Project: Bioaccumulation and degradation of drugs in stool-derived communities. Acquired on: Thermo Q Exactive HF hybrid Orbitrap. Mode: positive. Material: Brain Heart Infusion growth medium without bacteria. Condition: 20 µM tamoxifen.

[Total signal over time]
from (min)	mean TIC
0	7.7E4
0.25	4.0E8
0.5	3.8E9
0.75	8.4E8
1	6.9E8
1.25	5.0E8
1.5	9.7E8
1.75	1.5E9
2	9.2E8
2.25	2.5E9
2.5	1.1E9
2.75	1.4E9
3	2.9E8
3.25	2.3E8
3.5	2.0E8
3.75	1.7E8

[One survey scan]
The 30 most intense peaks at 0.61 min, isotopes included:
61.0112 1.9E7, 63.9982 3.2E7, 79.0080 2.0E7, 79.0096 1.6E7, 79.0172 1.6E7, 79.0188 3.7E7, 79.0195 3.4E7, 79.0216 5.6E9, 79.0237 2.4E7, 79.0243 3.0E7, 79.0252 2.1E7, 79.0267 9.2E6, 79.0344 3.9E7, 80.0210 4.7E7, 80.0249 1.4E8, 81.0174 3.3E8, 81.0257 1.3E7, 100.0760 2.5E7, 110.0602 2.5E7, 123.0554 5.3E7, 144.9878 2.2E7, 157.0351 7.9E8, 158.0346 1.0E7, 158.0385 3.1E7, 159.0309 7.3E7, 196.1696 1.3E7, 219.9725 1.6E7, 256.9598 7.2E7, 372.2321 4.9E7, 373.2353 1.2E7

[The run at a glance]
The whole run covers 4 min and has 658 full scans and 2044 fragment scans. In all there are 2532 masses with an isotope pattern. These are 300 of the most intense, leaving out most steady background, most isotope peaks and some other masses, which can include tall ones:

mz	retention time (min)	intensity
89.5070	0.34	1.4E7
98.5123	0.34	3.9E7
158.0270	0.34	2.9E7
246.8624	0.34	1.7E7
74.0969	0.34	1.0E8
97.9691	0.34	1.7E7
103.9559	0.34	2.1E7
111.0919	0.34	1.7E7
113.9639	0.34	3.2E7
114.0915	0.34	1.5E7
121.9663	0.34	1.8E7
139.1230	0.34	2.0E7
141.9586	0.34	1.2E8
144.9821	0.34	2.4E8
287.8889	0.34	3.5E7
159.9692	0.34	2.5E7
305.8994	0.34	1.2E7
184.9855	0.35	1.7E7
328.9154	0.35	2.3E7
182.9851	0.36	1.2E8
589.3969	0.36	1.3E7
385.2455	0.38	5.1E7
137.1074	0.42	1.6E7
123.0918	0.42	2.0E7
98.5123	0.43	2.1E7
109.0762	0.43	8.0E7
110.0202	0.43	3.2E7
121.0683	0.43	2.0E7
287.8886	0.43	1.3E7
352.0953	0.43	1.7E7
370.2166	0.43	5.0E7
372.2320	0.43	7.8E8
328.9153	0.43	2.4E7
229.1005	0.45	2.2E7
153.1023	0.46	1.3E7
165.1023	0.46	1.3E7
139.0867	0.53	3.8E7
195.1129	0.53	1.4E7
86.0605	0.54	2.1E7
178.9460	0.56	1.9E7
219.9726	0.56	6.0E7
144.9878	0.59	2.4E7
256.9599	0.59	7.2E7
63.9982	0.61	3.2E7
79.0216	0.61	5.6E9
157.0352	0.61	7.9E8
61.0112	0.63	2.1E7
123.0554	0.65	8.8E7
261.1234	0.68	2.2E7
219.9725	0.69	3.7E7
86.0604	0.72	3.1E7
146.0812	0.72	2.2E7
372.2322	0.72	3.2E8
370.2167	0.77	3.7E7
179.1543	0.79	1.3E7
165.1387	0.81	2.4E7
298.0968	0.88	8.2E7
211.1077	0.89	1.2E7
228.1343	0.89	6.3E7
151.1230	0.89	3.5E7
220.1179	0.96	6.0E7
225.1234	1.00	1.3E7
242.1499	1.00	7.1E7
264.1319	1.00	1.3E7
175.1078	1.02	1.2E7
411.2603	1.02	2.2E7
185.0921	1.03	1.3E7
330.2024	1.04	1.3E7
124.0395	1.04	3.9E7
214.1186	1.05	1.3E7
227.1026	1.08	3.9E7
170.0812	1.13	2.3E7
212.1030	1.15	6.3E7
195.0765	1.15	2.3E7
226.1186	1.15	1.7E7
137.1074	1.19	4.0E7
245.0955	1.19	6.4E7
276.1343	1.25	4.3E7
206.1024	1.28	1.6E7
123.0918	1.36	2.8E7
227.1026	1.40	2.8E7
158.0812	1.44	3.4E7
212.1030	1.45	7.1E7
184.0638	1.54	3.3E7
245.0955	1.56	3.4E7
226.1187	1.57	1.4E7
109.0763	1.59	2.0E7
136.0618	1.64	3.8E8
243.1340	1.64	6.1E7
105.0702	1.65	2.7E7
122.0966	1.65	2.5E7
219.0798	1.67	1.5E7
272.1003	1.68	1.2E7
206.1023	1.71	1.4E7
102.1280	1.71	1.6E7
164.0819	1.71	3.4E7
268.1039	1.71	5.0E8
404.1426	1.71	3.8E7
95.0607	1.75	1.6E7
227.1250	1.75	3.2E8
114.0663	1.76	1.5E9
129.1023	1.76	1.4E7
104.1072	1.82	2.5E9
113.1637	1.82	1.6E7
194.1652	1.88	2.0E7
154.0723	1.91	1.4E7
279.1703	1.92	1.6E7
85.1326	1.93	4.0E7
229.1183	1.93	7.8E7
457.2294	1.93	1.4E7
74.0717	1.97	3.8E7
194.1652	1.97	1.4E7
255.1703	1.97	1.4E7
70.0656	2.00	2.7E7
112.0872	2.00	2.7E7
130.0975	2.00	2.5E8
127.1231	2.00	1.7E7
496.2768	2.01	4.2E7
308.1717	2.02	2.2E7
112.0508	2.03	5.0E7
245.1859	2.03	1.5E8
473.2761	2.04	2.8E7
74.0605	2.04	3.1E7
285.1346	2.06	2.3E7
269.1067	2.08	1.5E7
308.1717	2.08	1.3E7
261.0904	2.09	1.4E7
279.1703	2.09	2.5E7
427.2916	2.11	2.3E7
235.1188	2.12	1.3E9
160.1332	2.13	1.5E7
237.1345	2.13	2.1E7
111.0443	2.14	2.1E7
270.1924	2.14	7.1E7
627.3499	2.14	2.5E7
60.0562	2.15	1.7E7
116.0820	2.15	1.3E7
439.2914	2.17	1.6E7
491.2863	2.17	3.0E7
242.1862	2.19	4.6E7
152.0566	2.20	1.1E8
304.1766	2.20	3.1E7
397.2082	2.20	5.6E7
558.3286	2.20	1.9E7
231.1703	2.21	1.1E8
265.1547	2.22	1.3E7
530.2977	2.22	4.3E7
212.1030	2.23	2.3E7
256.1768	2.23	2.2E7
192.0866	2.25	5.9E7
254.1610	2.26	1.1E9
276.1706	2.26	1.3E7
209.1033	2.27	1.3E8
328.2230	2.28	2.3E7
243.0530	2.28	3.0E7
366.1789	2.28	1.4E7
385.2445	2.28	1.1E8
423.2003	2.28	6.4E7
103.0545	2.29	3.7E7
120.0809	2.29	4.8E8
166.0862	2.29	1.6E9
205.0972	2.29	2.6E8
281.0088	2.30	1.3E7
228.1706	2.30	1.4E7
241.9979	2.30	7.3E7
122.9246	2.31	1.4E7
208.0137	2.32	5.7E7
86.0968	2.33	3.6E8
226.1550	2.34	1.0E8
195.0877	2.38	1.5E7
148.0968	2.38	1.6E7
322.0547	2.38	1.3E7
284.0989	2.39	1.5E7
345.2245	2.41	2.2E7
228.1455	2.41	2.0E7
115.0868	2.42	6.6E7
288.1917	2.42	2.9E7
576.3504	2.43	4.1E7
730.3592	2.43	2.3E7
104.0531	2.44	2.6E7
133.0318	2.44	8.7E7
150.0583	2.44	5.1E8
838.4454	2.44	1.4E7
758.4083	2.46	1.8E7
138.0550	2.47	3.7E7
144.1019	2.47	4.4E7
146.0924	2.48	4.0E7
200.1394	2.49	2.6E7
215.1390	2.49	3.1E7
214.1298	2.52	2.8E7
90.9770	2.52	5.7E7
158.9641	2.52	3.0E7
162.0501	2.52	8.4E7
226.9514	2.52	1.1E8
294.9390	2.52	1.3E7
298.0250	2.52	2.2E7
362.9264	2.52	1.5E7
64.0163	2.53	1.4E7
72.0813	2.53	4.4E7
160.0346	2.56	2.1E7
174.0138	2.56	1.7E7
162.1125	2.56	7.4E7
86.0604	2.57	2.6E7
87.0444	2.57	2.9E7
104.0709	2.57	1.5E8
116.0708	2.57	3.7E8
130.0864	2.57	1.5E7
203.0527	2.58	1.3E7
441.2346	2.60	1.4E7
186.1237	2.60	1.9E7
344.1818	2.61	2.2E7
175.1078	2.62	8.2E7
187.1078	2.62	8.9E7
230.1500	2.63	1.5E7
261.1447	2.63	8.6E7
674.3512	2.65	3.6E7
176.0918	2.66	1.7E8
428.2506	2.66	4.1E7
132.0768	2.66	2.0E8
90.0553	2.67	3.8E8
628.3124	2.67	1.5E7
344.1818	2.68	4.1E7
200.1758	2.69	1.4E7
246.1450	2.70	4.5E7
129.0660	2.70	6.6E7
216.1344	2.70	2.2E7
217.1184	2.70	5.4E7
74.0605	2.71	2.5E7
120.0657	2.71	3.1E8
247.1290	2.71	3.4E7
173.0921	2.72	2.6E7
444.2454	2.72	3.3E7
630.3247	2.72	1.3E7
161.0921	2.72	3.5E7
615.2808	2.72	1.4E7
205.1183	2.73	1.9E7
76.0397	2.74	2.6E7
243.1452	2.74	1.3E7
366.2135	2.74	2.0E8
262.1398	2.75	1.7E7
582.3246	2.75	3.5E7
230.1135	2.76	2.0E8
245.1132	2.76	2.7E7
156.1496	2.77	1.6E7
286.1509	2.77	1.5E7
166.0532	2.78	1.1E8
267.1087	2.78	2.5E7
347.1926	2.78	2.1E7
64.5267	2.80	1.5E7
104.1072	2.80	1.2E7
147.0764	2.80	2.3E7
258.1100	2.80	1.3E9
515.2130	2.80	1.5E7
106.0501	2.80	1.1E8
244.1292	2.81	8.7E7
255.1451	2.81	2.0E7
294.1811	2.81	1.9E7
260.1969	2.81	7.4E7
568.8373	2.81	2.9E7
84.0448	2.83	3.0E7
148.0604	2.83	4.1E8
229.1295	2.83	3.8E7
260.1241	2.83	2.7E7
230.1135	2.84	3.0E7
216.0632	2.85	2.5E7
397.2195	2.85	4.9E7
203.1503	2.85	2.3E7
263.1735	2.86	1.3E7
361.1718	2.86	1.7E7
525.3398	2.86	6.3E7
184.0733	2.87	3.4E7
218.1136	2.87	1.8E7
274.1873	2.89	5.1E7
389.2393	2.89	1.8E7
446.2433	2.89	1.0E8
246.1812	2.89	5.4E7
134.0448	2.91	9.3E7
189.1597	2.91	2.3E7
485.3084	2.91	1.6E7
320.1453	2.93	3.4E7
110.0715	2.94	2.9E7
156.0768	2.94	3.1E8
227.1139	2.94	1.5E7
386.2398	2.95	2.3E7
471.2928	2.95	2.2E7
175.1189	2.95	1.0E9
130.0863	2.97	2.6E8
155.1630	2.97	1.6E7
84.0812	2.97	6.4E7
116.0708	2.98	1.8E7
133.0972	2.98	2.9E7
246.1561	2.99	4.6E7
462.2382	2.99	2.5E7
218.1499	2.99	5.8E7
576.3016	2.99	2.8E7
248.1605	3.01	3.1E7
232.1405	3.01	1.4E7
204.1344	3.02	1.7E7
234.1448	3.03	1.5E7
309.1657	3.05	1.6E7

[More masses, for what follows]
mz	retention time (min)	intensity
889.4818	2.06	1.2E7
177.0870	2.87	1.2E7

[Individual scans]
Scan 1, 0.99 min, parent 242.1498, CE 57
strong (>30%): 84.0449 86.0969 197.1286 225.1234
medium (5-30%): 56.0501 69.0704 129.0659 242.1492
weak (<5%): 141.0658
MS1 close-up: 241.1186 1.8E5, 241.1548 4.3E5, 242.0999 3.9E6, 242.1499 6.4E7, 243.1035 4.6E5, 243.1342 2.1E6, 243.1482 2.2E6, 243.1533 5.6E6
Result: Tentatively CC(C)CC1NC(=O)C(CCC(N)=O)NC1=O or a related isomer (C11H19N3O3, [M+H]+). Estimated probability 0.64.
Peaks: 242.1492 C11H20N3O3+ precursor | 225.1234 C11H17N2O3+ (loss of NH3) | 197.1286 C10H17N2O2+ (loss of CH3NO) | 129.0659 C5H9N2O2+ | 86.0969 C5H12N+ | 84.0449 C4H6NO+ | 69.0704 C5H9+ | 56.0501 C3H6N+

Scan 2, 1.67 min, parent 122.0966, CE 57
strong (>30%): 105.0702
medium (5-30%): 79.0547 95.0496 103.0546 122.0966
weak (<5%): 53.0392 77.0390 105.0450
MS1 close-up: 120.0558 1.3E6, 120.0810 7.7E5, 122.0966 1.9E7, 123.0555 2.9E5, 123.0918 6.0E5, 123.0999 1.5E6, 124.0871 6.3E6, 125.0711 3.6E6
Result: [M+H]+ of Phenethylamine (C8H11N); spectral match. NCCc1ccccc1.
Peaks: 122.0966 C8H12N+ precursor | 105.0702 C8H9+ (loss of NH3) | 79.0547 C6H7+ (loss of C2H5N) | 77.0390 C6H5+ phenyl | 53.0392 C4H5+ (loss of C4H7N)

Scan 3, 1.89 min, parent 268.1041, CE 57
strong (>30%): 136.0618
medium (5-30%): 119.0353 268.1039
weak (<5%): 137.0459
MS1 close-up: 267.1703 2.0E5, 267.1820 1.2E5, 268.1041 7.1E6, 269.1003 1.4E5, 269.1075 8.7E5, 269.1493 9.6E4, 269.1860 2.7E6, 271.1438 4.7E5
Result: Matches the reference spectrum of Adenosine. Formula C10H13N5O4, ion [M+H]+, structure Nc1ncnc2c1ncn2C1OC(CO)C(O)C1O.
Peaks: 268.1039 C10H14N5O4+ precursor | 137.0459 C5H5N4O+ | 136.0618 C5H6N5+ protonated adenine | 119.0353 C5H3N4+

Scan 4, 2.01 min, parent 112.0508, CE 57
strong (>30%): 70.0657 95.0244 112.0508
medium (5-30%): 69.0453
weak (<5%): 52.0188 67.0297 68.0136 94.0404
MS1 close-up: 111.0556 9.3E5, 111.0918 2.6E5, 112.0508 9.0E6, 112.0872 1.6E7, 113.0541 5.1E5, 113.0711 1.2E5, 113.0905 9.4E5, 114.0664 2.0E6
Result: Likely Cytosine, N=c1ccnc(O)[nH]1 (C4H5N3O, [M+H]+). The spectrum may be mixed.

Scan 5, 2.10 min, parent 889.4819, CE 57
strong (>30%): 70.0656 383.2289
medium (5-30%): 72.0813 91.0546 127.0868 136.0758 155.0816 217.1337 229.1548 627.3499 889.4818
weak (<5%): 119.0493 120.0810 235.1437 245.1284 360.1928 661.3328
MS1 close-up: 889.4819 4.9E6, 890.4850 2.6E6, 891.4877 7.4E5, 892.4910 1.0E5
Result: Tentatively CCC(C)C(NC(=O)C1CCCN1C(=O)CNC(=O)C1CCCN1C(=O)C(Cc1ccccc1)NC(=O)C1CCCN1C(=O)C(Cc1ccc(O)cc1)NC(=O)C(N)C(C)C)C(=O)O or a related isomer (C46H64N8O10, [M+H]+). Estimated probability 0.52.
Candidates for C46H64N8O10 [M+H]+, with the chance of each: CCC(C)C(NC(=O)C1CCCN1C(=O)CNC(=O)C1CCCN1C(=O)C(Cc1ccccc1)NC(=O)C1CCCN1C(=O)C(Cc1ccc(O)cc1)NC(=O)C(N)C(C)C)C(=O)O (0.23) | CCC(C)C(NC(=O)C1CCCN1C(=O)CNC(=O)C1CCCN1C(=O)C(Cc1ccccc1)NC(=O)C1CCCN1C(=O)C(NC(=O)C(N)Cc1ccc(O)cc1)C(C)C)C(=O)O (in silico) (0.03) | other (0.74)
Peaks: 889.4818 C46H65N8O10+ precursor | 229.1548 C11H21N2O3+ | 217.1337 C13H17N2O+ | 155.0816 C7H11N2O2+ | 136.0758 C8H10NO+ | 127.0868 C6H11N2O+ | 120.0810 C8H10N+ | 91.0546 C7H7+ | 72.0813 C4H10N+ | 70.0656 C4H8N+

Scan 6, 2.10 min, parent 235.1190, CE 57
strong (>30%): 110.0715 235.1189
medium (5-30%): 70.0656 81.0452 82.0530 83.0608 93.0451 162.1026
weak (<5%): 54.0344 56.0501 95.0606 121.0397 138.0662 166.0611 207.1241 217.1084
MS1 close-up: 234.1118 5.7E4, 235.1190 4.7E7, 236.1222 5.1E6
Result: [M+H]+, C11H14N4O2, O=C1NC(Cc2cnc[nH]2)C(=O)N2CCCC12, Cyclo(his-pro) [level 2].
Peaks: 235.1189 C11H15N4O2+ precursor | 217.1084 C11H13N4O+ (loss of H2O) | 207.1241 C10H15N4O+ (loss of CO) | 166.0611 C7H8N3O2+ (loss of C4H7N) | 162.1026 C9H12N3+ (loss of C2H3NO2) | 138.0662 C6H8N3O+ (loss of C5H7NO) | 121.0397 C6H5N2O+ | 110.0715 C5H8N3+ histidine immonium | 95.0606 C5H7N2+ | 93.0451 C5H5N2+ | 83.0608 C4H7N2+ (piece *Cc1cnc[nH]1) | 81.0452 C4H5N2+ (piece *Cc1cnc[nH]1) | 70.0656 C4H8N+ pyrrolinium (proline/pyrrolidine immonium) | 56.0501 C3H6N+ | 54.0344 C3H4N+

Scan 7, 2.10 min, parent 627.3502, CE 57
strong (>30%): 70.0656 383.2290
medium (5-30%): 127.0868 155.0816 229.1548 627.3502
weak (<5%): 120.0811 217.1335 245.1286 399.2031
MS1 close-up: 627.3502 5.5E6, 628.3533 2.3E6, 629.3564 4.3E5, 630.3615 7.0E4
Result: [M+H]+ of C32H46N6O7; probably Isoleucine, L-prolyl-phenylalanyl-prolylglycyl-prolyl-, CCC(C)C(NC(=O)C1CCCN1C(=O)CNC(=O)C1CCCN1C(=O)C(Cc1ccccc1)NC(=O)C1CCCN1)C(=O)O or a near isomer. Estimated probability 0.73.
Peaks: 627.3502 C32H47N6O7+ precursor | 383.2290 C18H31N4O5+ | 229.1548 C11H21N2O3+ | 155.0816 C7H11N2O2+ | 127.0868 C6H11N2O+ | 120.0811 C8H10N+ | 70.0656 C4H8N+

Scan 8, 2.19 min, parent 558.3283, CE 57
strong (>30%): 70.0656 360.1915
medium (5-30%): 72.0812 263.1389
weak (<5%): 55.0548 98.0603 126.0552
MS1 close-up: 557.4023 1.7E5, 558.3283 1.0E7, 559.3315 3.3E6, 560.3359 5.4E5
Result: [M+H]+ of C29H43N5O6; probably CC(C)C(N)C(=O)NC(C(=O)N1CCCC1C(=O)N1CCCC1C(=O)NC(Cc1ccccc1)C(=O)O)C(C)C or a near isomer. Estimated probability 0.77.
Peaks: 263.1389 C14H19N2O3+ | 98.0603 C5H8NO+ | 72.0812 C4H10N+ | 70.0656 C4H8N+

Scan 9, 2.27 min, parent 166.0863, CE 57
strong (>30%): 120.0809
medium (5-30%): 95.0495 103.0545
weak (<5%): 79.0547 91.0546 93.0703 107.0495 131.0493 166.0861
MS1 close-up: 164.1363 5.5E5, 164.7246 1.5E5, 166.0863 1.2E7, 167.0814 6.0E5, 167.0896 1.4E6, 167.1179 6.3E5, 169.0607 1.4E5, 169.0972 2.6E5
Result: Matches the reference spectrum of Phenylalanine. Formula C9H11NO2, ion [M+H]+, structure OC(=O)C(N)Cc1ccccc1.
Peaks: 166.0861 C9H12NO2+ precursor | 120.0809 C8H10N+ (loss of CH2O2) | 107.0495 C7H7O+ (loss of C2H5NO) | 103.0545 C8H7+ (loss of CH5NO2) | 95.0495 C6H7O+ (loss of C3H5NO) | 93.0703 C7H9+ (loss of C2H3NO2) | 91.0546 C7H7+ (loss of C2H5NO2) | 79.0547 C6H7+ (loss of C3H5NO2)

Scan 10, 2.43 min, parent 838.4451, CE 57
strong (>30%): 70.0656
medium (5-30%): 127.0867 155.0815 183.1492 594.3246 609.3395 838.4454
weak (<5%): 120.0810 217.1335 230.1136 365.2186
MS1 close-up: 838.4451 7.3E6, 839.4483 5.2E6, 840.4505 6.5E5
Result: Tentatively CCC(C)C(NC(=O)C1CCCN1C(=O)CNC(=O)C1CCCN1C(=O)C(Cc1ccccc1)NC(=O)C1CCCN1)C(=O)N1CCCC1C(=O)NC(CC(N)=O)C(=O)O or a related isomer (C41H59N9O10, [M+H]+). Estimated probability 0.50.
Candidates for C41H59N9O10 [M+H]+, with the chance of each: CCC(C)C(NC(=O)C1CCCN1C(=O)CNC(=O)C1CCCN1C(=O)C(Cc1ccccc1)NC(=O)C1CCCN1)C(=O)N1CCCC1C(=O)NC(CC(N)=O)C(=O)O (0.42) | CC(C)CC(NC(=O)C1CCCN1C(=O)CNC(=O)C1CCCN1C(=O)C(Cc1ccccc1)NC(=O)C1CCCN1)C(=O)N1CCCC1C(=O)NC(CC(N)=O)C(=O)O (in silico) (0.03) | other (0.55)
Peaks: 838.4454 C41H60N9O10+ precursor | 183.1492 C10H19N2O+ | 155.0815 C7H11N2O2+ | 127.0867 C6H11N2O+ | 120.0810 C8H10N+ | 70.0656 C4H8N+

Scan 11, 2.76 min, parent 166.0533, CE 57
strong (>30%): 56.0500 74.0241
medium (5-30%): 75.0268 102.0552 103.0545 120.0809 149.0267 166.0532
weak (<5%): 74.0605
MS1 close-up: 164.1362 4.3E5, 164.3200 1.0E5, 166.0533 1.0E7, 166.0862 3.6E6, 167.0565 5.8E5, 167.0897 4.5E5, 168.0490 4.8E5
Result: Methionine sulfoxide, C5H11NO3S, [M+H]+, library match (level 2). SMILES CS(=O)CCC(N)C(=O)O.
Peaks: 166.0532 C5H12NO3S+ precursor | 149.0267 C5H9O3S+ (loss of NH3) | 102.0552 C4H8NO2+ (piece *CCC(N)C(=O)O) | 74.0605 C3H8NO+ (loss of C2H4O2S) | 74.0241 C2H4NO2+ (loss of C3H8OS) | 56.0500 C3H6N+

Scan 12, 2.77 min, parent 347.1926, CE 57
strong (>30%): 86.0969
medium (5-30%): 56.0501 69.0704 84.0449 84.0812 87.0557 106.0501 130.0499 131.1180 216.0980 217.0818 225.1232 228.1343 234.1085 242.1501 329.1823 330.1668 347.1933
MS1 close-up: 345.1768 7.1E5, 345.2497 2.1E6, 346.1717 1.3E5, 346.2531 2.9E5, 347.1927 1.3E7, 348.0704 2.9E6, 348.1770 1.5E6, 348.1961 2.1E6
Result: Tentatively Ile-Gln-Ser, CCC(C)C(N)C(=O)NC(CCC(N)=O)C(=O)NC(CO)C(=O)O or a related isomer (C14H26N4O6, [M+H]+). Estimated probability 0.51.
Candidates for C14H26N4O6 [M+H]+, with the chance of each: Ile-Gln-Ser, CCC(C)C(N)C(=O)NC(CCC(N)=O)C(=O)NC(CO)C(=O)O (0.20) | Leu-Gln-Ser, CC(C)CC(N)C(=O)NC(CCC(N)=O)C(=O)NC(CO)C(=O)O (0.12) | other (0.68)
Peaks: 347.1933 C14H27N4O6+ precursor | 330.1668 C14H24N3O6+ (loss of NH3) | 329.1823 C14H25N4O5+ (loss of H2O) | 242.1501 C11H20N3O3+ | 234.1085 C8H16N3O5+ | 228.1343 C10H18N3O3+ | 225.1232 C11H17N2O3+ | 217.0818 C8H13N2O5+ | 216.0980 C8H14N3O4+ | 131.1180 C6H15N2O+ | 130.0499 C5H8NO3+ | 106.0501 C3H8NO3+ | 87.0557 C3H7N2O+ | 86.0969 C5H12N+ | 84.0812 C5H10N+ | 84.0449 C4H6NO+ | 69.0704 C5H9+ | 56.0501 C3H6N+

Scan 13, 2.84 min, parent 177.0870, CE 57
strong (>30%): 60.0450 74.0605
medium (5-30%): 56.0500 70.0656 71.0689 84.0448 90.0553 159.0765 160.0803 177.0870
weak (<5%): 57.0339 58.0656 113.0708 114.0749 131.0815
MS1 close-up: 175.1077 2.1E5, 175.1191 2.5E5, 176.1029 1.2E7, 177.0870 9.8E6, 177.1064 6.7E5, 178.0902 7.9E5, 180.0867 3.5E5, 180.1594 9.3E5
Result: Tentatively H-ser-ala-oh, CC(NC(=O)C(N)CO)C(=O)O or a related isomer (C6H12N2O4, [M+H]+). Estimated probability 0.60.
Peaks: 177.0870 C6H13N2O4+ precursor | 159.0765 C6H11N2O3+ (loss of H2O) | 90.0553 C3H8NO2+ (loss of C3H5NO2) | 84.0448 C4H6NO+ (loss of C2H7NO3) | 74.0605 C3H8NO+ | 70.0656 C4H8N+ | 60.0450 C2H6NO+ | 57.0339 C3H5O+ | 56.0500 C3H6N+

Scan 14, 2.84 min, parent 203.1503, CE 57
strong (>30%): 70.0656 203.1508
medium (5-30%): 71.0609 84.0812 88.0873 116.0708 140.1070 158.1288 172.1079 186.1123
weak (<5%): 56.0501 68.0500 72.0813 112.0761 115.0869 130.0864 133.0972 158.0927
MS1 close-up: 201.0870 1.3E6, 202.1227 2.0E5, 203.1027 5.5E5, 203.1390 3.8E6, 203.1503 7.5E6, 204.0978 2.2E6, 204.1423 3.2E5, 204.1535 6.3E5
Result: C8H18N4O2, [M+H]+: Symmetric dimethylarginine or an isomer (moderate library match). C(N)(CCCNC(=NC)NC)C(=O)O Alternative with the same formula: N,N-dimethylarginine (CN(C)C(=N)NCCCC(N)C(=O)O).
Peaks: 203.1508 C8H19N4O2+ precursor | 172.1079 C7H14N3O2+ (loss of CH5N) | 158.1288 C7H16N3O+ (loss of CH3NO) | 133.0972 C5H13N2O2+ (loss of C3H6N2) | 116.0708 C5H10NO2+ (loss of C3H9N3) | 115.0869 C5H11N2O+ (loss of C3H8N2O) | 88.0873 C3H10N3+ | 72.0813 C4H10N+ | 71.0609 C3H7N2+ | 70.0656 C4H8N+

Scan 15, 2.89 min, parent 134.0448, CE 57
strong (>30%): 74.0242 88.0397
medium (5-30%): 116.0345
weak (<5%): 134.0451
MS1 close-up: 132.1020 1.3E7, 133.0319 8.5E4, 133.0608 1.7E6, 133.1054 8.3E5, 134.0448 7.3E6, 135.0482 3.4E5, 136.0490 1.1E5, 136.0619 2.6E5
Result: Aspartic acid, NC(CC(=O)O)C(=O)O; C4H7NO4, [M+H]+. No standard was run. Estimated probability 0.97. Likely class: Carboxylic acids and derivatives.
Candidates for C4H7NO4 [M+H]+, with the chance of each: Aspartic acid, NC(CC(=O)O)C(=O)O (0.97) | other (0.03)
Peaks: 134.0451 C4H8NO4+ precursor | 116.0345 C4H6NO3+ (loss of H2O) | 88.0397 C3H6NO2+ (loss of CH2O2) | 74.0242 C2H4NO2+ (loss of C2H4O2)

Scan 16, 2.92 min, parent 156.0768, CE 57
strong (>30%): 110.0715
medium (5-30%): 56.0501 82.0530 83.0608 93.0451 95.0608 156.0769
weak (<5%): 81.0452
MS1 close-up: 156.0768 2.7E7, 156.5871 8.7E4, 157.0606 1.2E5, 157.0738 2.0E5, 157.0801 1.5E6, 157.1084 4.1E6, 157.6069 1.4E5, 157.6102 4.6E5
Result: Neutral formula C6H9N3O2 ([M+H]+); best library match histidine, SMILES NC(Cc1cnc[nH]1)C(=O)O.
Peaks: 156.0769 C6H10N3O2+ precursor | 110.0715 C5H8N3+ histidine immonium | 95.0608 C5H7N2+ (loss of CH3NO2) | 93.0451 C5H5N2+ (loss of CH5NO2) | 83.0608 C4H7N2+ (piece *Cc1cnc[nH]1) | 81.0452 C4H5N2+ (piece *Cc1cnc[nH]1) | 56.0501 C3H6N+

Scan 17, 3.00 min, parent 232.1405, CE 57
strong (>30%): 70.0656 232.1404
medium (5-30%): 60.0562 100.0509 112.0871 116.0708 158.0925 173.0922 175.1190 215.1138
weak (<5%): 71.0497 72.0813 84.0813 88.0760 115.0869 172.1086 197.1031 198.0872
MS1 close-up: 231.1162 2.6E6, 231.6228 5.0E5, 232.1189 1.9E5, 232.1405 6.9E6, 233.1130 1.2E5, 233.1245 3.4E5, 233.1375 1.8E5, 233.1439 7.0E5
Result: Tentatively Gly-Arg, N=C(N)NCCCC(NC(=O)CN)C(=O)O or a related isomer (C8H17N5O3, [M+H]+). Estimated probability 0.66.
Peaks: 232.1404 C8H18N5O3+ precursor | 215.1138 C8H15N4O3+ (loss of NH3) | 175.1190 C6H15N4O2+ (loss of C2H3NO) | 173.0922 C7H13N2O3+ (loss of CH5N3) | 172.1086 C7H14N3O2+ (loss of CH4N2O) | 158.0925 C6H12N3O2+ (loss of C2H6N2O) | 116.0708 C5H10NO2+ | 115.0869 C5H11N2O+ | 112.0871 C5H10N3+ | 100.0509 C3H6N3O+ | 72.0813 C4H10N+ | 71.0497 C4H7O+ | 70.0656 C4H8N+

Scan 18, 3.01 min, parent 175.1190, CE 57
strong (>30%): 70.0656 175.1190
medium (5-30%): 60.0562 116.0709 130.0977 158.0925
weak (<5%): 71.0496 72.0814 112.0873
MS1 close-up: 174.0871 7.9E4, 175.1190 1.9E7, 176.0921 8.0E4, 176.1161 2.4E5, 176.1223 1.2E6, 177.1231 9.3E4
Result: C6H14N4O2, seen as [M+H]+. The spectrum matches Arginine, N=C(N)NCCCC(N)C(=O)O (MSI level 2).
Peaks: 175.1190 C6H15N4O2+ precursor | 158.0925 C6H12N3O2+ (loss of NH3) | 130.0977 C5H12N3O+ (loss of CH3NO) | 116.0709 C5H10NO2+ (piece *CCCC(N)C(=O)O) | 112.0873 C5H10N3+ (loss of CH5NO2) | 72.0814 C4H10N+ | 71.0496 C4H7O+ | 70.0656 C4H8N+

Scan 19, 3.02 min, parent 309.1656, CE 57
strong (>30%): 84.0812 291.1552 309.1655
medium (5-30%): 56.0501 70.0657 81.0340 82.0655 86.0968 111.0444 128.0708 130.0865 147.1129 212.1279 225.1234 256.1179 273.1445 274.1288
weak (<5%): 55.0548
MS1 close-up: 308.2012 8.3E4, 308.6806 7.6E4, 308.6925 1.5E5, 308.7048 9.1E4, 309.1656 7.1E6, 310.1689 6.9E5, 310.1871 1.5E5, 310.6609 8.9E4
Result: Level 3: C12H24N2O7 | [M+H]+ | fructosyl-lysine or isomer | NC(CCCCNCC(=O)C(O)C(O)C(O)CO)C(=O)O.
Peaks: 309.1655 C12H25N2O7+ precursor | 291.1552 C12H23N2O6+ (loss of H2O) | 273.1445 C12H21N2O5+ (loss of 2 H2O) | 225.1234 C11H17N2O3+ | 212.1279 C11H18NO3+ | 147.1129 C6H15N2O2+ | 130.0865 C6H12NO2+ | 128.0708 C6H10NO2+ | 111.0444 C6H7O2+ | 84.0812 C5H10N+ | 82.0655 C5H8N+ | 81.0340 C5H5O+ | 70.0657 C4H8N+ | 56.0501 C3H6N+ | 55.0548 C4H7+

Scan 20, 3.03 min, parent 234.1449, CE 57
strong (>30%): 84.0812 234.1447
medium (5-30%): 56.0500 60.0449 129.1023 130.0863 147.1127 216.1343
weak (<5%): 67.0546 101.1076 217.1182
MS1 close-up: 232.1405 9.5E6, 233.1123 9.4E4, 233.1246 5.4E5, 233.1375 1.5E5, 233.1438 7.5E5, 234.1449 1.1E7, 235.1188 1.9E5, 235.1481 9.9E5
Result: [M+H]+ of C9H19N3O4; probably Seryl-lysine, NCCCCC(NC(=O)C(N)CO)C(=O)O or a near isomer. Estimated probability 0.78.
Peaks: 234.1447 C9H20N3O4+ precursor | 217.1182 C9H17N2O4+ (loss of NH3) | 216.1343 C9H18N3O3+ (loss of H2O) | 147.1127 C6H15N2O2+ (loss of C3H5NO2) | 130.0863 C6H12NO2+ | 129.1023 C6H13N2O+ | 101.1076 C5H13N2+ | 84.0812 C5H10N+ | 60.0449 C2H6NO+ | 56.0500 C3H6N+

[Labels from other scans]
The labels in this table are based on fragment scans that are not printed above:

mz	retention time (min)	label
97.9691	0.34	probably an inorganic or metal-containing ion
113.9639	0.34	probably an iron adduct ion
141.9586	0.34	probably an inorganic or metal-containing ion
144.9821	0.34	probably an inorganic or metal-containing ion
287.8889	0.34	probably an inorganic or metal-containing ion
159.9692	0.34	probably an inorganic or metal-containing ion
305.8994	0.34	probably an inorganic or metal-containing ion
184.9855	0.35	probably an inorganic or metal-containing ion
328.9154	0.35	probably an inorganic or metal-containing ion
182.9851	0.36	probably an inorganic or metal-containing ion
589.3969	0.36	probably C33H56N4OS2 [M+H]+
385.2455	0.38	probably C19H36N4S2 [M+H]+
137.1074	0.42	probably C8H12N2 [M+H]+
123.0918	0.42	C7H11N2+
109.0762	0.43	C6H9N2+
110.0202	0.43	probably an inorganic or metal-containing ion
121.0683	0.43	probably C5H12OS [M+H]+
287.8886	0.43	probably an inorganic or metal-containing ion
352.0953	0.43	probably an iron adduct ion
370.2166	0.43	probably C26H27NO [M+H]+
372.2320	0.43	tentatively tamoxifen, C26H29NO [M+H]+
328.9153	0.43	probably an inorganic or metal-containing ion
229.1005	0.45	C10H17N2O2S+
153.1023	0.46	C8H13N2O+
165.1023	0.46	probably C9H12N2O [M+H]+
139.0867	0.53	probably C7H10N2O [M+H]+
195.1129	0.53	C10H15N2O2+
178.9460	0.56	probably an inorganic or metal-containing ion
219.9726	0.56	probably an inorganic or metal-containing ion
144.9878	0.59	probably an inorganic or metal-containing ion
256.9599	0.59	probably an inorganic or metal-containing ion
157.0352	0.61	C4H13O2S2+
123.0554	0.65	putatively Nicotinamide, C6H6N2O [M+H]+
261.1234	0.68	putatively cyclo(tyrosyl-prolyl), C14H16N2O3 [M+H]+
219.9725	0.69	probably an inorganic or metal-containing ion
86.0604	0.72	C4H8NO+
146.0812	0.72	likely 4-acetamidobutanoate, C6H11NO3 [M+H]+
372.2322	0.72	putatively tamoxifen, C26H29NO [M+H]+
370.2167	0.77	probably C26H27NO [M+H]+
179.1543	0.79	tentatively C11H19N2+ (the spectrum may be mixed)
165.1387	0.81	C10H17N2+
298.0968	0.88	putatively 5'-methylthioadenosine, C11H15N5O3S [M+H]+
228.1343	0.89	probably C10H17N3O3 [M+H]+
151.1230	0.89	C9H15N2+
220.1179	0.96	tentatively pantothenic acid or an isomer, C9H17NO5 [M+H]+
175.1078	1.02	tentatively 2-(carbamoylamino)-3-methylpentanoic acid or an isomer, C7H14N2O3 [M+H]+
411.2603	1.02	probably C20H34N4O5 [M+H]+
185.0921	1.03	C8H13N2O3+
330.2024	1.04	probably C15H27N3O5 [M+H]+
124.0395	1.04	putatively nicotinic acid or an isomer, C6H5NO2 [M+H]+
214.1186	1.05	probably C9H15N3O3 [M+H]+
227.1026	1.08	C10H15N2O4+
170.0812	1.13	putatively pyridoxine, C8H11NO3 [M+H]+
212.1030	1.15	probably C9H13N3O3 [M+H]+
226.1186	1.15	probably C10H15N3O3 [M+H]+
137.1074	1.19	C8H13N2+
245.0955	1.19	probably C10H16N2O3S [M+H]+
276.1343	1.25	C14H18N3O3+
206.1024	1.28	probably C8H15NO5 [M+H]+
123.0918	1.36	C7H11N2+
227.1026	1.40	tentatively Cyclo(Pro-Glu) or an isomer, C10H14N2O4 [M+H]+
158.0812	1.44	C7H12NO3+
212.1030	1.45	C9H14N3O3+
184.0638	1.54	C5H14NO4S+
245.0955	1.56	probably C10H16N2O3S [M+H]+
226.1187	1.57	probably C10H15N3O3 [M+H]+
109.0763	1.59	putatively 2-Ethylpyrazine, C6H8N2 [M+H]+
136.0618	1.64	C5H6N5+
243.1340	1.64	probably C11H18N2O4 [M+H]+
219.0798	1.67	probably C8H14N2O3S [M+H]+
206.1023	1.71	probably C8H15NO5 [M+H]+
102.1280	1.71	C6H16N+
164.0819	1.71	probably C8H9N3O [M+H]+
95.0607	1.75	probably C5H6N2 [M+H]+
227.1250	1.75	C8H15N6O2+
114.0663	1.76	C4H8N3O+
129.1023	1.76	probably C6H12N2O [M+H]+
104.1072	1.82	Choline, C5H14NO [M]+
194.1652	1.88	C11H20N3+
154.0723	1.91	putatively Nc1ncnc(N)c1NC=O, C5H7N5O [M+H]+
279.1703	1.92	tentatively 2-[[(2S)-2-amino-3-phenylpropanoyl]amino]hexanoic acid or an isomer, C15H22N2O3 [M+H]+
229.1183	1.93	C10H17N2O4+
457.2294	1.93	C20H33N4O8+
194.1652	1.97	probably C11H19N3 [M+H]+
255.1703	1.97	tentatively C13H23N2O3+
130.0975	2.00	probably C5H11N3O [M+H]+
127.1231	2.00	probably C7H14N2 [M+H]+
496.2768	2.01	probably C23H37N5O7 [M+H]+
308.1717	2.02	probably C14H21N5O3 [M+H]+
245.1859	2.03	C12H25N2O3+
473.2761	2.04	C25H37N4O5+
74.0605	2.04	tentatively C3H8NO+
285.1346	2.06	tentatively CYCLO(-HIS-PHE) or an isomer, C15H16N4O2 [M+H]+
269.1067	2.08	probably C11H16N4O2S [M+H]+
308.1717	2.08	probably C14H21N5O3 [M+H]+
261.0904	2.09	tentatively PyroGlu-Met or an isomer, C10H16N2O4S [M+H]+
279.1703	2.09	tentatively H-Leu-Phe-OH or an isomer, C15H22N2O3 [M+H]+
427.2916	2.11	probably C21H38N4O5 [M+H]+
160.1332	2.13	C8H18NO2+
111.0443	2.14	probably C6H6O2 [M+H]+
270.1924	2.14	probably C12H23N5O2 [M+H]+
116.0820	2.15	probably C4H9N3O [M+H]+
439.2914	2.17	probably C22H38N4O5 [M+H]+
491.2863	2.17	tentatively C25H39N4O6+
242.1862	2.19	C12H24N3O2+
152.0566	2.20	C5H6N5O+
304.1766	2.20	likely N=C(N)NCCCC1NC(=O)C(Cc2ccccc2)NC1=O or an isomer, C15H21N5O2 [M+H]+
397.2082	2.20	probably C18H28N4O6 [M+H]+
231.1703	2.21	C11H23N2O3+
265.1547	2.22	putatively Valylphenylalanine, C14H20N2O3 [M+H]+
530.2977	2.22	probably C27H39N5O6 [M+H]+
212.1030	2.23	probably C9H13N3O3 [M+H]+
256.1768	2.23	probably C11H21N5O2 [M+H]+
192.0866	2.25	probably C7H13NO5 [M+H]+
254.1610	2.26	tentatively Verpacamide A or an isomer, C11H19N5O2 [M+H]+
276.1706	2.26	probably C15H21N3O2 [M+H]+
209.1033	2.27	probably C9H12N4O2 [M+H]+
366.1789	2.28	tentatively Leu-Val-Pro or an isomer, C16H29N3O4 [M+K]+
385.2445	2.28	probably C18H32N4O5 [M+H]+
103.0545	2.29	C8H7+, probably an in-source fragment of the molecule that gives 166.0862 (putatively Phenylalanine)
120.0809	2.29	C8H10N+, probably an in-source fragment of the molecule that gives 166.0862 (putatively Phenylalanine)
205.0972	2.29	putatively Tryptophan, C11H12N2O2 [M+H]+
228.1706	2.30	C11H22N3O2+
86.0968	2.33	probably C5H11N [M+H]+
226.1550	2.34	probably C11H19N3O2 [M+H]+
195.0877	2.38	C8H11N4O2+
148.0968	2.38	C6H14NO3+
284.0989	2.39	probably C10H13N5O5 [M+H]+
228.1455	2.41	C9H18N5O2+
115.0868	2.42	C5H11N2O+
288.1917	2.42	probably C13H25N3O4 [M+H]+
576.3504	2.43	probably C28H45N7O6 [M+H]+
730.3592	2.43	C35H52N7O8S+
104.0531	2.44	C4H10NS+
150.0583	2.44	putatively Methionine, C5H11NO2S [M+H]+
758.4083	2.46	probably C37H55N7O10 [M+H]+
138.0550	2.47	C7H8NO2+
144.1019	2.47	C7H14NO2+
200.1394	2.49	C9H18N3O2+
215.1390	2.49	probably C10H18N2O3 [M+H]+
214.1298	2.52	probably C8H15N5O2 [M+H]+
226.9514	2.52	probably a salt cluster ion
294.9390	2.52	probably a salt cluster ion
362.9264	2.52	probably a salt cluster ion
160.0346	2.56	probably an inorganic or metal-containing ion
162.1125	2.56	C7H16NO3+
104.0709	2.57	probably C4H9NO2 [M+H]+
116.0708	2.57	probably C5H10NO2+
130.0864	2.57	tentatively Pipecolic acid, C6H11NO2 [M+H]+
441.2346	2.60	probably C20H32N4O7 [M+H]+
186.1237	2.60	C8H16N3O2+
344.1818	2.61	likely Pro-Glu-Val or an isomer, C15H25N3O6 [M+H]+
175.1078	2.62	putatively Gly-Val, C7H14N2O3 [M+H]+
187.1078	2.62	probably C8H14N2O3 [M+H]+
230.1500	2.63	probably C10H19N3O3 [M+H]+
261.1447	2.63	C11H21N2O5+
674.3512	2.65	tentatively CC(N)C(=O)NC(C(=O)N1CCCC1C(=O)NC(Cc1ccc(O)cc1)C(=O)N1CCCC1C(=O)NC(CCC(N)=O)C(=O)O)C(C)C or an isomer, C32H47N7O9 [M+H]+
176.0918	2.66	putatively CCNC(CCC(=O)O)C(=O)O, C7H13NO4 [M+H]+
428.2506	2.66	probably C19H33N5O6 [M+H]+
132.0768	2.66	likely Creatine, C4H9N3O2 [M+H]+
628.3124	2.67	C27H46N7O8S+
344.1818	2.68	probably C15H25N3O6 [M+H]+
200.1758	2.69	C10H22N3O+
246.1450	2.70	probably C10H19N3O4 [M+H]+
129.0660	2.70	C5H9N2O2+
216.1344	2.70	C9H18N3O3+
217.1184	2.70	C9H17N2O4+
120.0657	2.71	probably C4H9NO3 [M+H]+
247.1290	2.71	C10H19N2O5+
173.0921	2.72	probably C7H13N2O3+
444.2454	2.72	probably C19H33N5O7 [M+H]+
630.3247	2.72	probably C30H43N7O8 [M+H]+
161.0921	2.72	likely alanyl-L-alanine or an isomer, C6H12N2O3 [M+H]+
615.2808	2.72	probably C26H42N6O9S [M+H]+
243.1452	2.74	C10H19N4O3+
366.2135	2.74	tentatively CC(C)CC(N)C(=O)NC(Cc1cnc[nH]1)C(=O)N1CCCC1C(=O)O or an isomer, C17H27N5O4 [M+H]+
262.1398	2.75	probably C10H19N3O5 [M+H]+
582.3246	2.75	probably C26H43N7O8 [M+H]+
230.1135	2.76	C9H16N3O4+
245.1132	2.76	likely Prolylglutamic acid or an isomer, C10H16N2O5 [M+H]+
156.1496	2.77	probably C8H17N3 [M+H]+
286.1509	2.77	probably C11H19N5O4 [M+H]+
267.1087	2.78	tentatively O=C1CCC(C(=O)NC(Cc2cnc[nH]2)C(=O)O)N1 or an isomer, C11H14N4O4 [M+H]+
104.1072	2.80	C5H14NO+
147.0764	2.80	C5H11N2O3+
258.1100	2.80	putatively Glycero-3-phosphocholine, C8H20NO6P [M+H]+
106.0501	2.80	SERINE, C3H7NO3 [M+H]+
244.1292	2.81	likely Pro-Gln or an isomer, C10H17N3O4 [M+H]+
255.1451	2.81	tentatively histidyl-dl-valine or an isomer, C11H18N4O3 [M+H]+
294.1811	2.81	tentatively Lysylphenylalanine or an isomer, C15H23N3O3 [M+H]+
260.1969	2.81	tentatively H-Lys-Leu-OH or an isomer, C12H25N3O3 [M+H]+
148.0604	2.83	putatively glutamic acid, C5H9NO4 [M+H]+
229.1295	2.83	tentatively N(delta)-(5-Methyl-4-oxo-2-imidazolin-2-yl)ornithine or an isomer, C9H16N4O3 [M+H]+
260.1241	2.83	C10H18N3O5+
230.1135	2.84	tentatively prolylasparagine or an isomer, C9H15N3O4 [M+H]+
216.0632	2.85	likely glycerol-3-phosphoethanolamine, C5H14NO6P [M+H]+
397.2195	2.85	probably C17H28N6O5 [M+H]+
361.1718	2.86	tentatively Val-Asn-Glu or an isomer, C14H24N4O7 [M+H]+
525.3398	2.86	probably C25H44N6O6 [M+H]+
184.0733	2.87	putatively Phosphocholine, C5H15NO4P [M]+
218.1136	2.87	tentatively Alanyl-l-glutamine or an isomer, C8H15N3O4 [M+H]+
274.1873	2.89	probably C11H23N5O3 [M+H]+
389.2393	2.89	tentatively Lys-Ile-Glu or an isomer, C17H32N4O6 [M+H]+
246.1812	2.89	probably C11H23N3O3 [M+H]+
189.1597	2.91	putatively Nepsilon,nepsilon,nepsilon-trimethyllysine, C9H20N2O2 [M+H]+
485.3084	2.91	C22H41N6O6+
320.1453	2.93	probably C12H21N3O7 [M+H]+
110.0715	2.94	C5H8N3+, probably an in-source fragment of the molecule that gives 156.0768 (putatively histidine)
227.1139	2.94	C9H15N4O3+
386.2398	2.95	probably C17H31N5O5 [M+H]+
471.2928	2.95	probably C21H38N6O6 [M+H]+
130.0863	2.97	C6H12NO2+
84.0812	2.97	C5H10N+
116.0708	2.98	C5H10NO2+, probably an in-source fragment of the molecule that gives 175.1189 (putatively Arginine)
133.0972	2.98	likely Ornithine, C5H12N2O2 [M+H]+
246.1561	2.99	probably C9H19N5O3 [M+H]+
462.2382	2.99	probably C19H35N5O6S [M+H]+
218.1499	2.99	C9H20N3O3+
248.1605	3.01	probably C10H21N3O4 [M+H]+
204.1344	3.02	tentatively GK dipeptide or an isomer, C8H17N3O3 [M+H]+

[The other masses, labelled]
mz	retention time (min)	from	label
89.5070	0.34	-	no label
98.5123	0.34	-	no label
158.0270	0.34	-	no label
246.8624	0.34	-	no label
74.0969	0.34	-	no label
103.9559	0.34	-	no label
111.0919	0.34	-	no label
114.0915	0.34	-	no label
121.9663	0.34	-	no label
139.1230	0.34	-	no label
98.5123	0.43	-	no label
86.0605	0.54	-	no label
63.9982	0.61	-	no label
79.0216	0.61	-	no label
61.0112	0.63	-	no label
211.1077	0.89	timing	probably [M+H-NH3]+ of the molecule that gives 228.1343 (C10H17N3O3)
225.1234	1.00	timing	probably [M+H-NH3]+ of the molecule that gives 242.1499 (tentatively CC(C)CC1NC(=O)C(CCC(N)=O)NC1=O or an isomer)
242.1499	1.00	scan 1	tentatively CC(C)CC1NC(=O)C(CCC(N)=O)NC1=O or an isomer, C11H19N3O3 [M+H]+
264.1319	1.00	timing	probably [M+Na]+ of the molecule that gives 242.1499 (tentatively CC(C)CC1NC(=O)C(CCC(N)=O)NC1=O or an isomer)
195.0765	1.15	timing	probably [M+H-NH3]+ of the molecule that gives 212.1030 (C9H13N3O3)
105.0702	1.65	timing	probably [M+H-NH3]+ of the molecule that gives 122.0966 (putatively Phenethylamine)
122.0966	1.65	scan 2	putatively Phenethylamine, C8H11N [M+H]+
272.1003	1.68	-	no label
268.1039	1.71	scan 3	putatively Adenosine, C10H13N5O4 [M+H]+
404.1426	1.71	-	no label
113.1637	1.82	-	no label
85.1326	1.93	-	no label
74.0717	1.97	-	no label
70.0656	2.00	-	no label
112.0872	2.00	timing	probably [M+H-H2O]+ of the molecule that gives 130.0975 (C5H11N3O)
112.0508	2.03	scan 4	likely Cytosine, C4H5N3O [M+H]+ (the spectrum may be mixed)
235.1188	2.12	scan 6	putatively Cyclo(his-pro), C11H14N4O2 [M+H]+
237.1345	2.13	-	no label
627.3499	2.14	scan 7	likely Isoleucine, L-prolyl-phenylalanyl-prolylglycyl-prolyl- or an isomer, C32H46N6O7 [M+H]+
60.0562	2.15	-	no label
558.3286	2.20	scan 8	likely CC(C)C(N)C(=O)NC(C(=O)N1CCCC1C(=O)N1CCCC1C(=O)NC(Cc1ccccc1)C(=O)O)C(C)C or an isomer, C29H43N5O6 [M+H]+
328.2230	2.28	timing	probably [M+H]+ of the molecule that gives 366.1789 (tentatively Leu-Val-Pro or an isomer)
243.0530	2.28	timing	probably [M+K]+ of the molecule that gives 205.0972 (putatively Tryptophan)
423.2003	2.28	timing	probably [M+K]+ of the molecule that gives 385.2445 (C18H32N4O5)
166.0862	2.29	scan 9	putatively Phenylalanine, C9H11NO2 [M+H]+
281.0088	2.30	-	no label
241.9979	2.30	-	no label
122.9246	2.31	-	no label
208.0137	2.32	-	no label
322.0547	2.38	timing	probably [M+K]+ of the molecule that gives 284.0989 (C10H13N5O5)
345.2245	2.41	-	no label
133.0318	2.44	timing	probably [M+H-NH3]+ of the molecule that gives 150.0583 (putatively Methionine)
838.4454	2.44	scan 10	tentatively CCC(C)C(NC(=O)C1CCCN1C(=O)CNC(=O)C1CCCN1C(=O)C(Cc1ccccc1)NC(=O)C1CCCN1)C(=O)N1CCCC1C(=O)NC(CC(N)=O)C(=O)O or an isomer, C41H59N9O10 [M+H]+
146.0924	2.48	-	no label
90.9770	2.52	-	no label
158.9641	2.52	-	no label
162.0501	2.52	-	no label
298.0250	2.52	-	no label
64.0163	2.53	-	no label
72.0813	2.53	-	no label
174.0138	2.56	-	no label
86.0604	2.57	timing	probably [M+H-H2O]+ of the molecule that gives 104.0709 (C4H9NO2)
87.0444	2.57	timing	probably [M+H-NH3]+ of the molecule that gives 104.0709 (C4H9NO2)
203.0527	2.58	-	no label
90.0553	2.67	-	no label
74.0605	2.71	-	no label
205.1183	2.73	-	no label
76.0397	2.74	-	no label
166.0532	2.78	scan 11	putatively Methionine sulfoxide, C5H11NO3S [M+H]+
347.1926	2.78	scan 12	tentatively Ile-Gln-Ser or an isomer, C14H26N4O6 [M+H]+
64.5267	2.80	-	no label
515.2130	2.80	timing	probably [2M+H]+ of the molecule that gives 258.1100 (putatively Glycero-3-phosphocholine)
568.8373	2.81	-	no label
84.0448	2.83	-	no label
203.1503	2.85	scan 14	tentatively Symmetric dimethylarginine or an isomer, C8H18N4O2 [M+H]+
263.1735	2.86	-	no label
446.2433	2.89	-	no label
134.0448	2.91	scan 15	Aspartic acid, C4H7NO4 [M+H]+
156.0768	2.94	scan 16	putatively histidine, C6H9N3O2 [M+H]+
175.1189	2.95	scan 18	putatively Arginine, C6H14N4O2 [M+H]+
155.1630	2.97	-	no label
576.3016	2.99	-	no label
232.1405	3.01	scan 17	tentatively Gly-Arg or an isomer, C8H17N5O3 [M+H]+
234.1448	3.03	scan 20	likely Seryl-lysine or an isomer, C9H19N3O4 [M+H]+
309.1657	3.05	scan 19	tentatively fructosyl-lysine or an isomer, C12H24N2O7 [M+H]+
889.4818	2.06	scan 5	tentatively CCC(C)C(NC(=O)C1CCCN1C(=O)CNC(=O)C1CCCN1C(=O)C(Cc1ccccc1)NC(=O)C1CCCN1C(=O)C(Cc1ccc(O)cc1)NC(=O)C(N)C(C)C)C(=O)O or an isomer, C46H64N8O10 [M+H]+
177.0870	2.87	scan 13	tentatively H-ser-ala-oh or an isomer, C6H12N2O4 [M+H]+

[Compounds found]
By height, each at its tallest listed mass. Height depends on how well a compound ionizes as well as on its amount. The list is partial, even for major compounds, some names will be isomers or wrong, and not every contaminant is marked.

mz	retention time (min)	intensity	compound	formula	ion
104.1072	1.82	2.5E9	Choline	C5H14NO	[M]+
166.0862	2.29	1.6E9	putatively Phenylalanine	C9H11NO2	[M+H]+
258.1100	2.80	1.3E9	putatively Glycero-3-phosphocholine	C8H20NO6P	[M+H]+
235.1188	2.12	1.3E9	putatively Cyclo(his-pro)	C11H14N4O2	[M+H]+
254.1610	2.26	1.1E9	tentatively Verpacamide A or an isomer	C11H19N5O2	[M+H]+
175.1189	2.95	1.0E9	putatively Arginine	C6H14N4O2	[M+H]+
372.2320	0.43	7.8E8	tentatively tamoxifen	C26H29NO	[M+H]+
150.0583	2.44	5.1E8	putatively Methionine	C5H11NO2S	[M+H]+
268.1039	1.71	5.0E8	putatively Adenosine	C10H13N5O4	[M+H]+
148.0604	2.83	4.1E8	putatively glutamic acid	C5H9NO4	[M+H]+
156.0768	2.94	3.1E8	putatively histidine	C6H9N3O2	[M+H]+
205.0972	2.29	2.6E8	putatively Tryptophan	C11H12N2O2	[M+H]+
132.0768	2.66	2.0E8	likely Creatine	C4H9N3O2	[M+H]+
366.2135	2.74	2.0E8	tentatively CC(C)CC(N)C(=O)NC(Cc1cnc[nH]1)C(=O)N1CCCC1C(=O)O or an isomer	C17H27N5O4	[M+H]+
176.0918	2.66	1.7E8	putatively CCNC(CCC(=O)O)C(=O)O	C7H13NO4	[M+H]+
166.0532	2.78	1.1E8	putatively Methionine sulfoxide	C5H11NO3S	[M+H]+
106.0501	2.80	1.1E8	SERINE	C3H7NO3	[M+H]+
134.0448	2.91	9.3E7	Aspartic acid	C4H7NO4	[M+H]+
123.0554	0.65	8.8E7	putatively Nicotinamide	C6H6N2O	[M+H]+
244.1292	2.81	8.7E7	likely Pro-Gln or an isomer	C10H17N3O4	[M+H]+
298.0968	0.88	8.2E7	putatively 5'-methylthioadenosine	C11H15N5O3S	[M+H]+
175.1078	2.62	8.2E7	putatively Gly-Val	C7H14N2O3	[M+H]+
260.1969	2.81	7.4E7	tentatively H-Lys-Leu-OH or an isomer	C12H25N3O3	[M+H]+
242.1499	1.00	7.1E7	tentatively CC(C)CC1NC(=O)C(CCC(N)=O)NC1=O or an isomer	C11H19N3O3	[M+H]+
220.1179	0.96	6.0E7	tentatively pantothenic acid or an isomer	C9H17NO5	[M+H]+
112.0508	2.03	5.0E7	likely Cytosine (the spectrum may be mixed)	C4H5N3O	[M+H]+
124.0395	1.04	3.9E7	putatively nicotinic acid or an isomer	C6H5NO2	[M+H]+
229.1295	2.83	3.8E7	tentatively N(delta)-(5-Methyl-4-oxo-2-imidazolin-2-yl)ornithine or an isomer	C9H16N4O3	[M+H]+
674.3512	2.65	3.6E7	tentatively CC(N)C(=O)NC(C(=O)N1CCCC1C(=O)NC(Cc1ccc(O)cc1)C(=O)N1CCCC1C(=O)NC(CCC(N)=O)C(=O)O)C(C)C or an isomer	C32H47N7O9	[M+H]+
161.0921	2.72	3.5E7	likely alanyl-L-alanine or an isomer	C6H12N2O3	[M+H]+
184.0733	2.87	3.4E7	putatively Phosphocholine	C5H15NO4P	[M]+
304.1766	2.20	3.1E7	likely N=C(N)NCCCC1NC(=O)C(Cc2ccccc2)NC1=O or an isomer	C15H21N5O2	[M+H]+
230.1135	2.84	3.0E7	tentatively prolylasparagine or an isomer	C9H15N3O4	[M+H]+
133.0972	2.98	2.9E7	likely Ornithine	C5H12N2O2	[M+H]+
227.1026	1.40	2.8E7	tentatively Cyclo(Pro-Glu) or an isomer	C10H14N2O4	[M+H]+
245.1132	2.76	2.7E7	likely Prolylglutamic acid or an isomer	C10H16N2O5	[M+H]+
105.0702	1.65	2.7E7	putatively Phenethylamine	C8H11N	probably [M+H-NH3]+
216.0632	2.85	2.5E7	likely glycerol-3-phosphoethanolamine	C5H14NO6P	[M+H]+
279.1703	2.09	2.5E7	tentatively H-Leu-Phe-OH or an isomer	C15H22N2O3	[M+H]+
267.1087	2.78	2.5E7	tentatively O=C1CCC(C(=O)NC(Cc2cnc[nH]2)C(=O)O)N1 or an isomer	C11H14N4O4	[M+H]+
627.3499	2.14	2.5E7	likely Isoleucine, L-prolyl-phenylalanyl-prolylglycyl-prolyl- or an isomer	C32H46N6O7	[M+H]+
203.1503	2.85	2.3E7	tentatively Symmetric dimethylarginine or an isomer	C8H18N4O2	[M+H]+
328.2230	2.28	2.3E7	tentatively Leu-Val-Pro or an isomer	C16H29N3O4	probably [M+H]+
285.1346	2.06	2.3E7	tentatively CYCLO(-HIS-PHE) or an isomer	C15H16N4O2	[M+H]+
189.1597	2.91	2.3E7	putatively Nepsilon,nepsilon,nepsilon-trimethyllysine	C9H20N2O2	[M+H]+
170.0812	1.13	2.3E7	putatively pyridoxine	C8H11NO3	[M+H]+
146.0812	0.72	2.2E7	likely 4-acetamidobutanoate	C6H11NO3	[M+H]+
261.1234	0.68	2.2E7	putatively cyclo(tyrosyl-prolyl)	C14H16N2O3	[M+H]+
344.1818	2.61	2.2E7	likely Pro-Glu-Val or an isomer	C15H25N3O6	[M+H]+
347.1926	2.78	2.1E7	tentatively Ile-Gln-Ser or an isomer	C14H26N4O6	[M+H]+
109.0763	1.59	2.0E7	putatively 2-Ethylpyrazine	C6H8N2	[M+H]+
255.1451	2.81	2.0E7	tentatively histidyl-dl-valine or an isomer	C11H18N4O3	[M+H]+
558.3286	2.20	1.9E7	likely CC(C)C(N)C(=O)NC(C(=O)N1CCCC1C(=O)N1CCCC1C(=O)NC(Cc1ccccc1)C(=O)O)C(C)C or an isomer	C29H43N5O6	[M+H]+
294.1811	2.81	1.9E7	tentatively Lysylphenylalanine or an isomer	C15H23N3O3	[M+H]+
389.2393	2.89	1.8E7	tentatively Lys-Ile-Glu or an isomer	C17H32N4O6	[M+H]+
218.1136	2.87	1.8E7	tentatively Alanyl-l-glutamine or an isomer	C8H15N3O4	[M+H]+
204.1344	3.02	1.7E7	tentatively GK dipeptide or an isomer	C8H17N3O3	[M+H]+
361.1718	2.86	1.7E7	tentatively Val-Asn-Glu or an isomer	C14H24N4O7	[M+H]+
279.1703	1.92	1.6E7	tentatively 2-[[(2S)-2-amino-3-phenylpropanoyl]amino]hexanoic acid or an isomer	C15H22N2O3	[M+H]+
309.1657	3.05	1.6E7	tentatively fructosyl-lysine or an isomer	C12H24N2O7	[M+H]+
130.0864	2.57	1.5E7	tentatively Pipecolic acid	C6H11NO2	[M+H]+
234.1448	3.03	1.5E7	likely Seryl-lysine or an isomer	C9H19N3O4	[M+H]+
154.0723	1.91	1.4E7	putatively Nc1ncnc(N)c1NC=O	C5H7N5O	[M+H]+
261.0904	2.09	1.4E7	tentatively PyroGlu-Met or an isomer	C10H16N2O4S	[M+H]+
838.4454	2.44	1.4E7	tentatively CCC(C)C(NC(=O)C1CCCN1C(=O)CNC(=O)C1CCCN1C(=O)C(Cc1ccccc1)NC(=O)C1CCCN1)C(=O)N1CCCC1C(=O)NC(CC(N)=O)C(=O)O or an isomer	C41H59N9O10	[M+H]+
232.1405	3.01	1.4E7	tentatively Gly-Arg or an isomer	C8H17N5O3	[M+H]+
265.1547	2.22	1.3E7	putatively Valylphenylalanine	C14H20N2O3	[M+H]+
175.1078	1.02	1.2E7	tentatively 2-(carbamoylamino)-3-methylpentanoic acid or an isomer	C7H14N2O3	[M+H]+
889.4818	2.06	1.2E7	tentatively CCC(C)C(NC(=O)C1CCCN1C(=O)CNC(=O)C1CCCN1C(=O)C(Cc1ccccc1)NC(=O)C1CCCN1C(=O)C(Cc1ccc(O)cc1)NC(=O)C(N)C(C)C)C(=O)O or an isomer	C46H64N8O10	[M+H]+
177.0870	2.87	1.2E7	tentatively H-ser-ala-oh or an isomer	C6H12N2O4	[M+H]+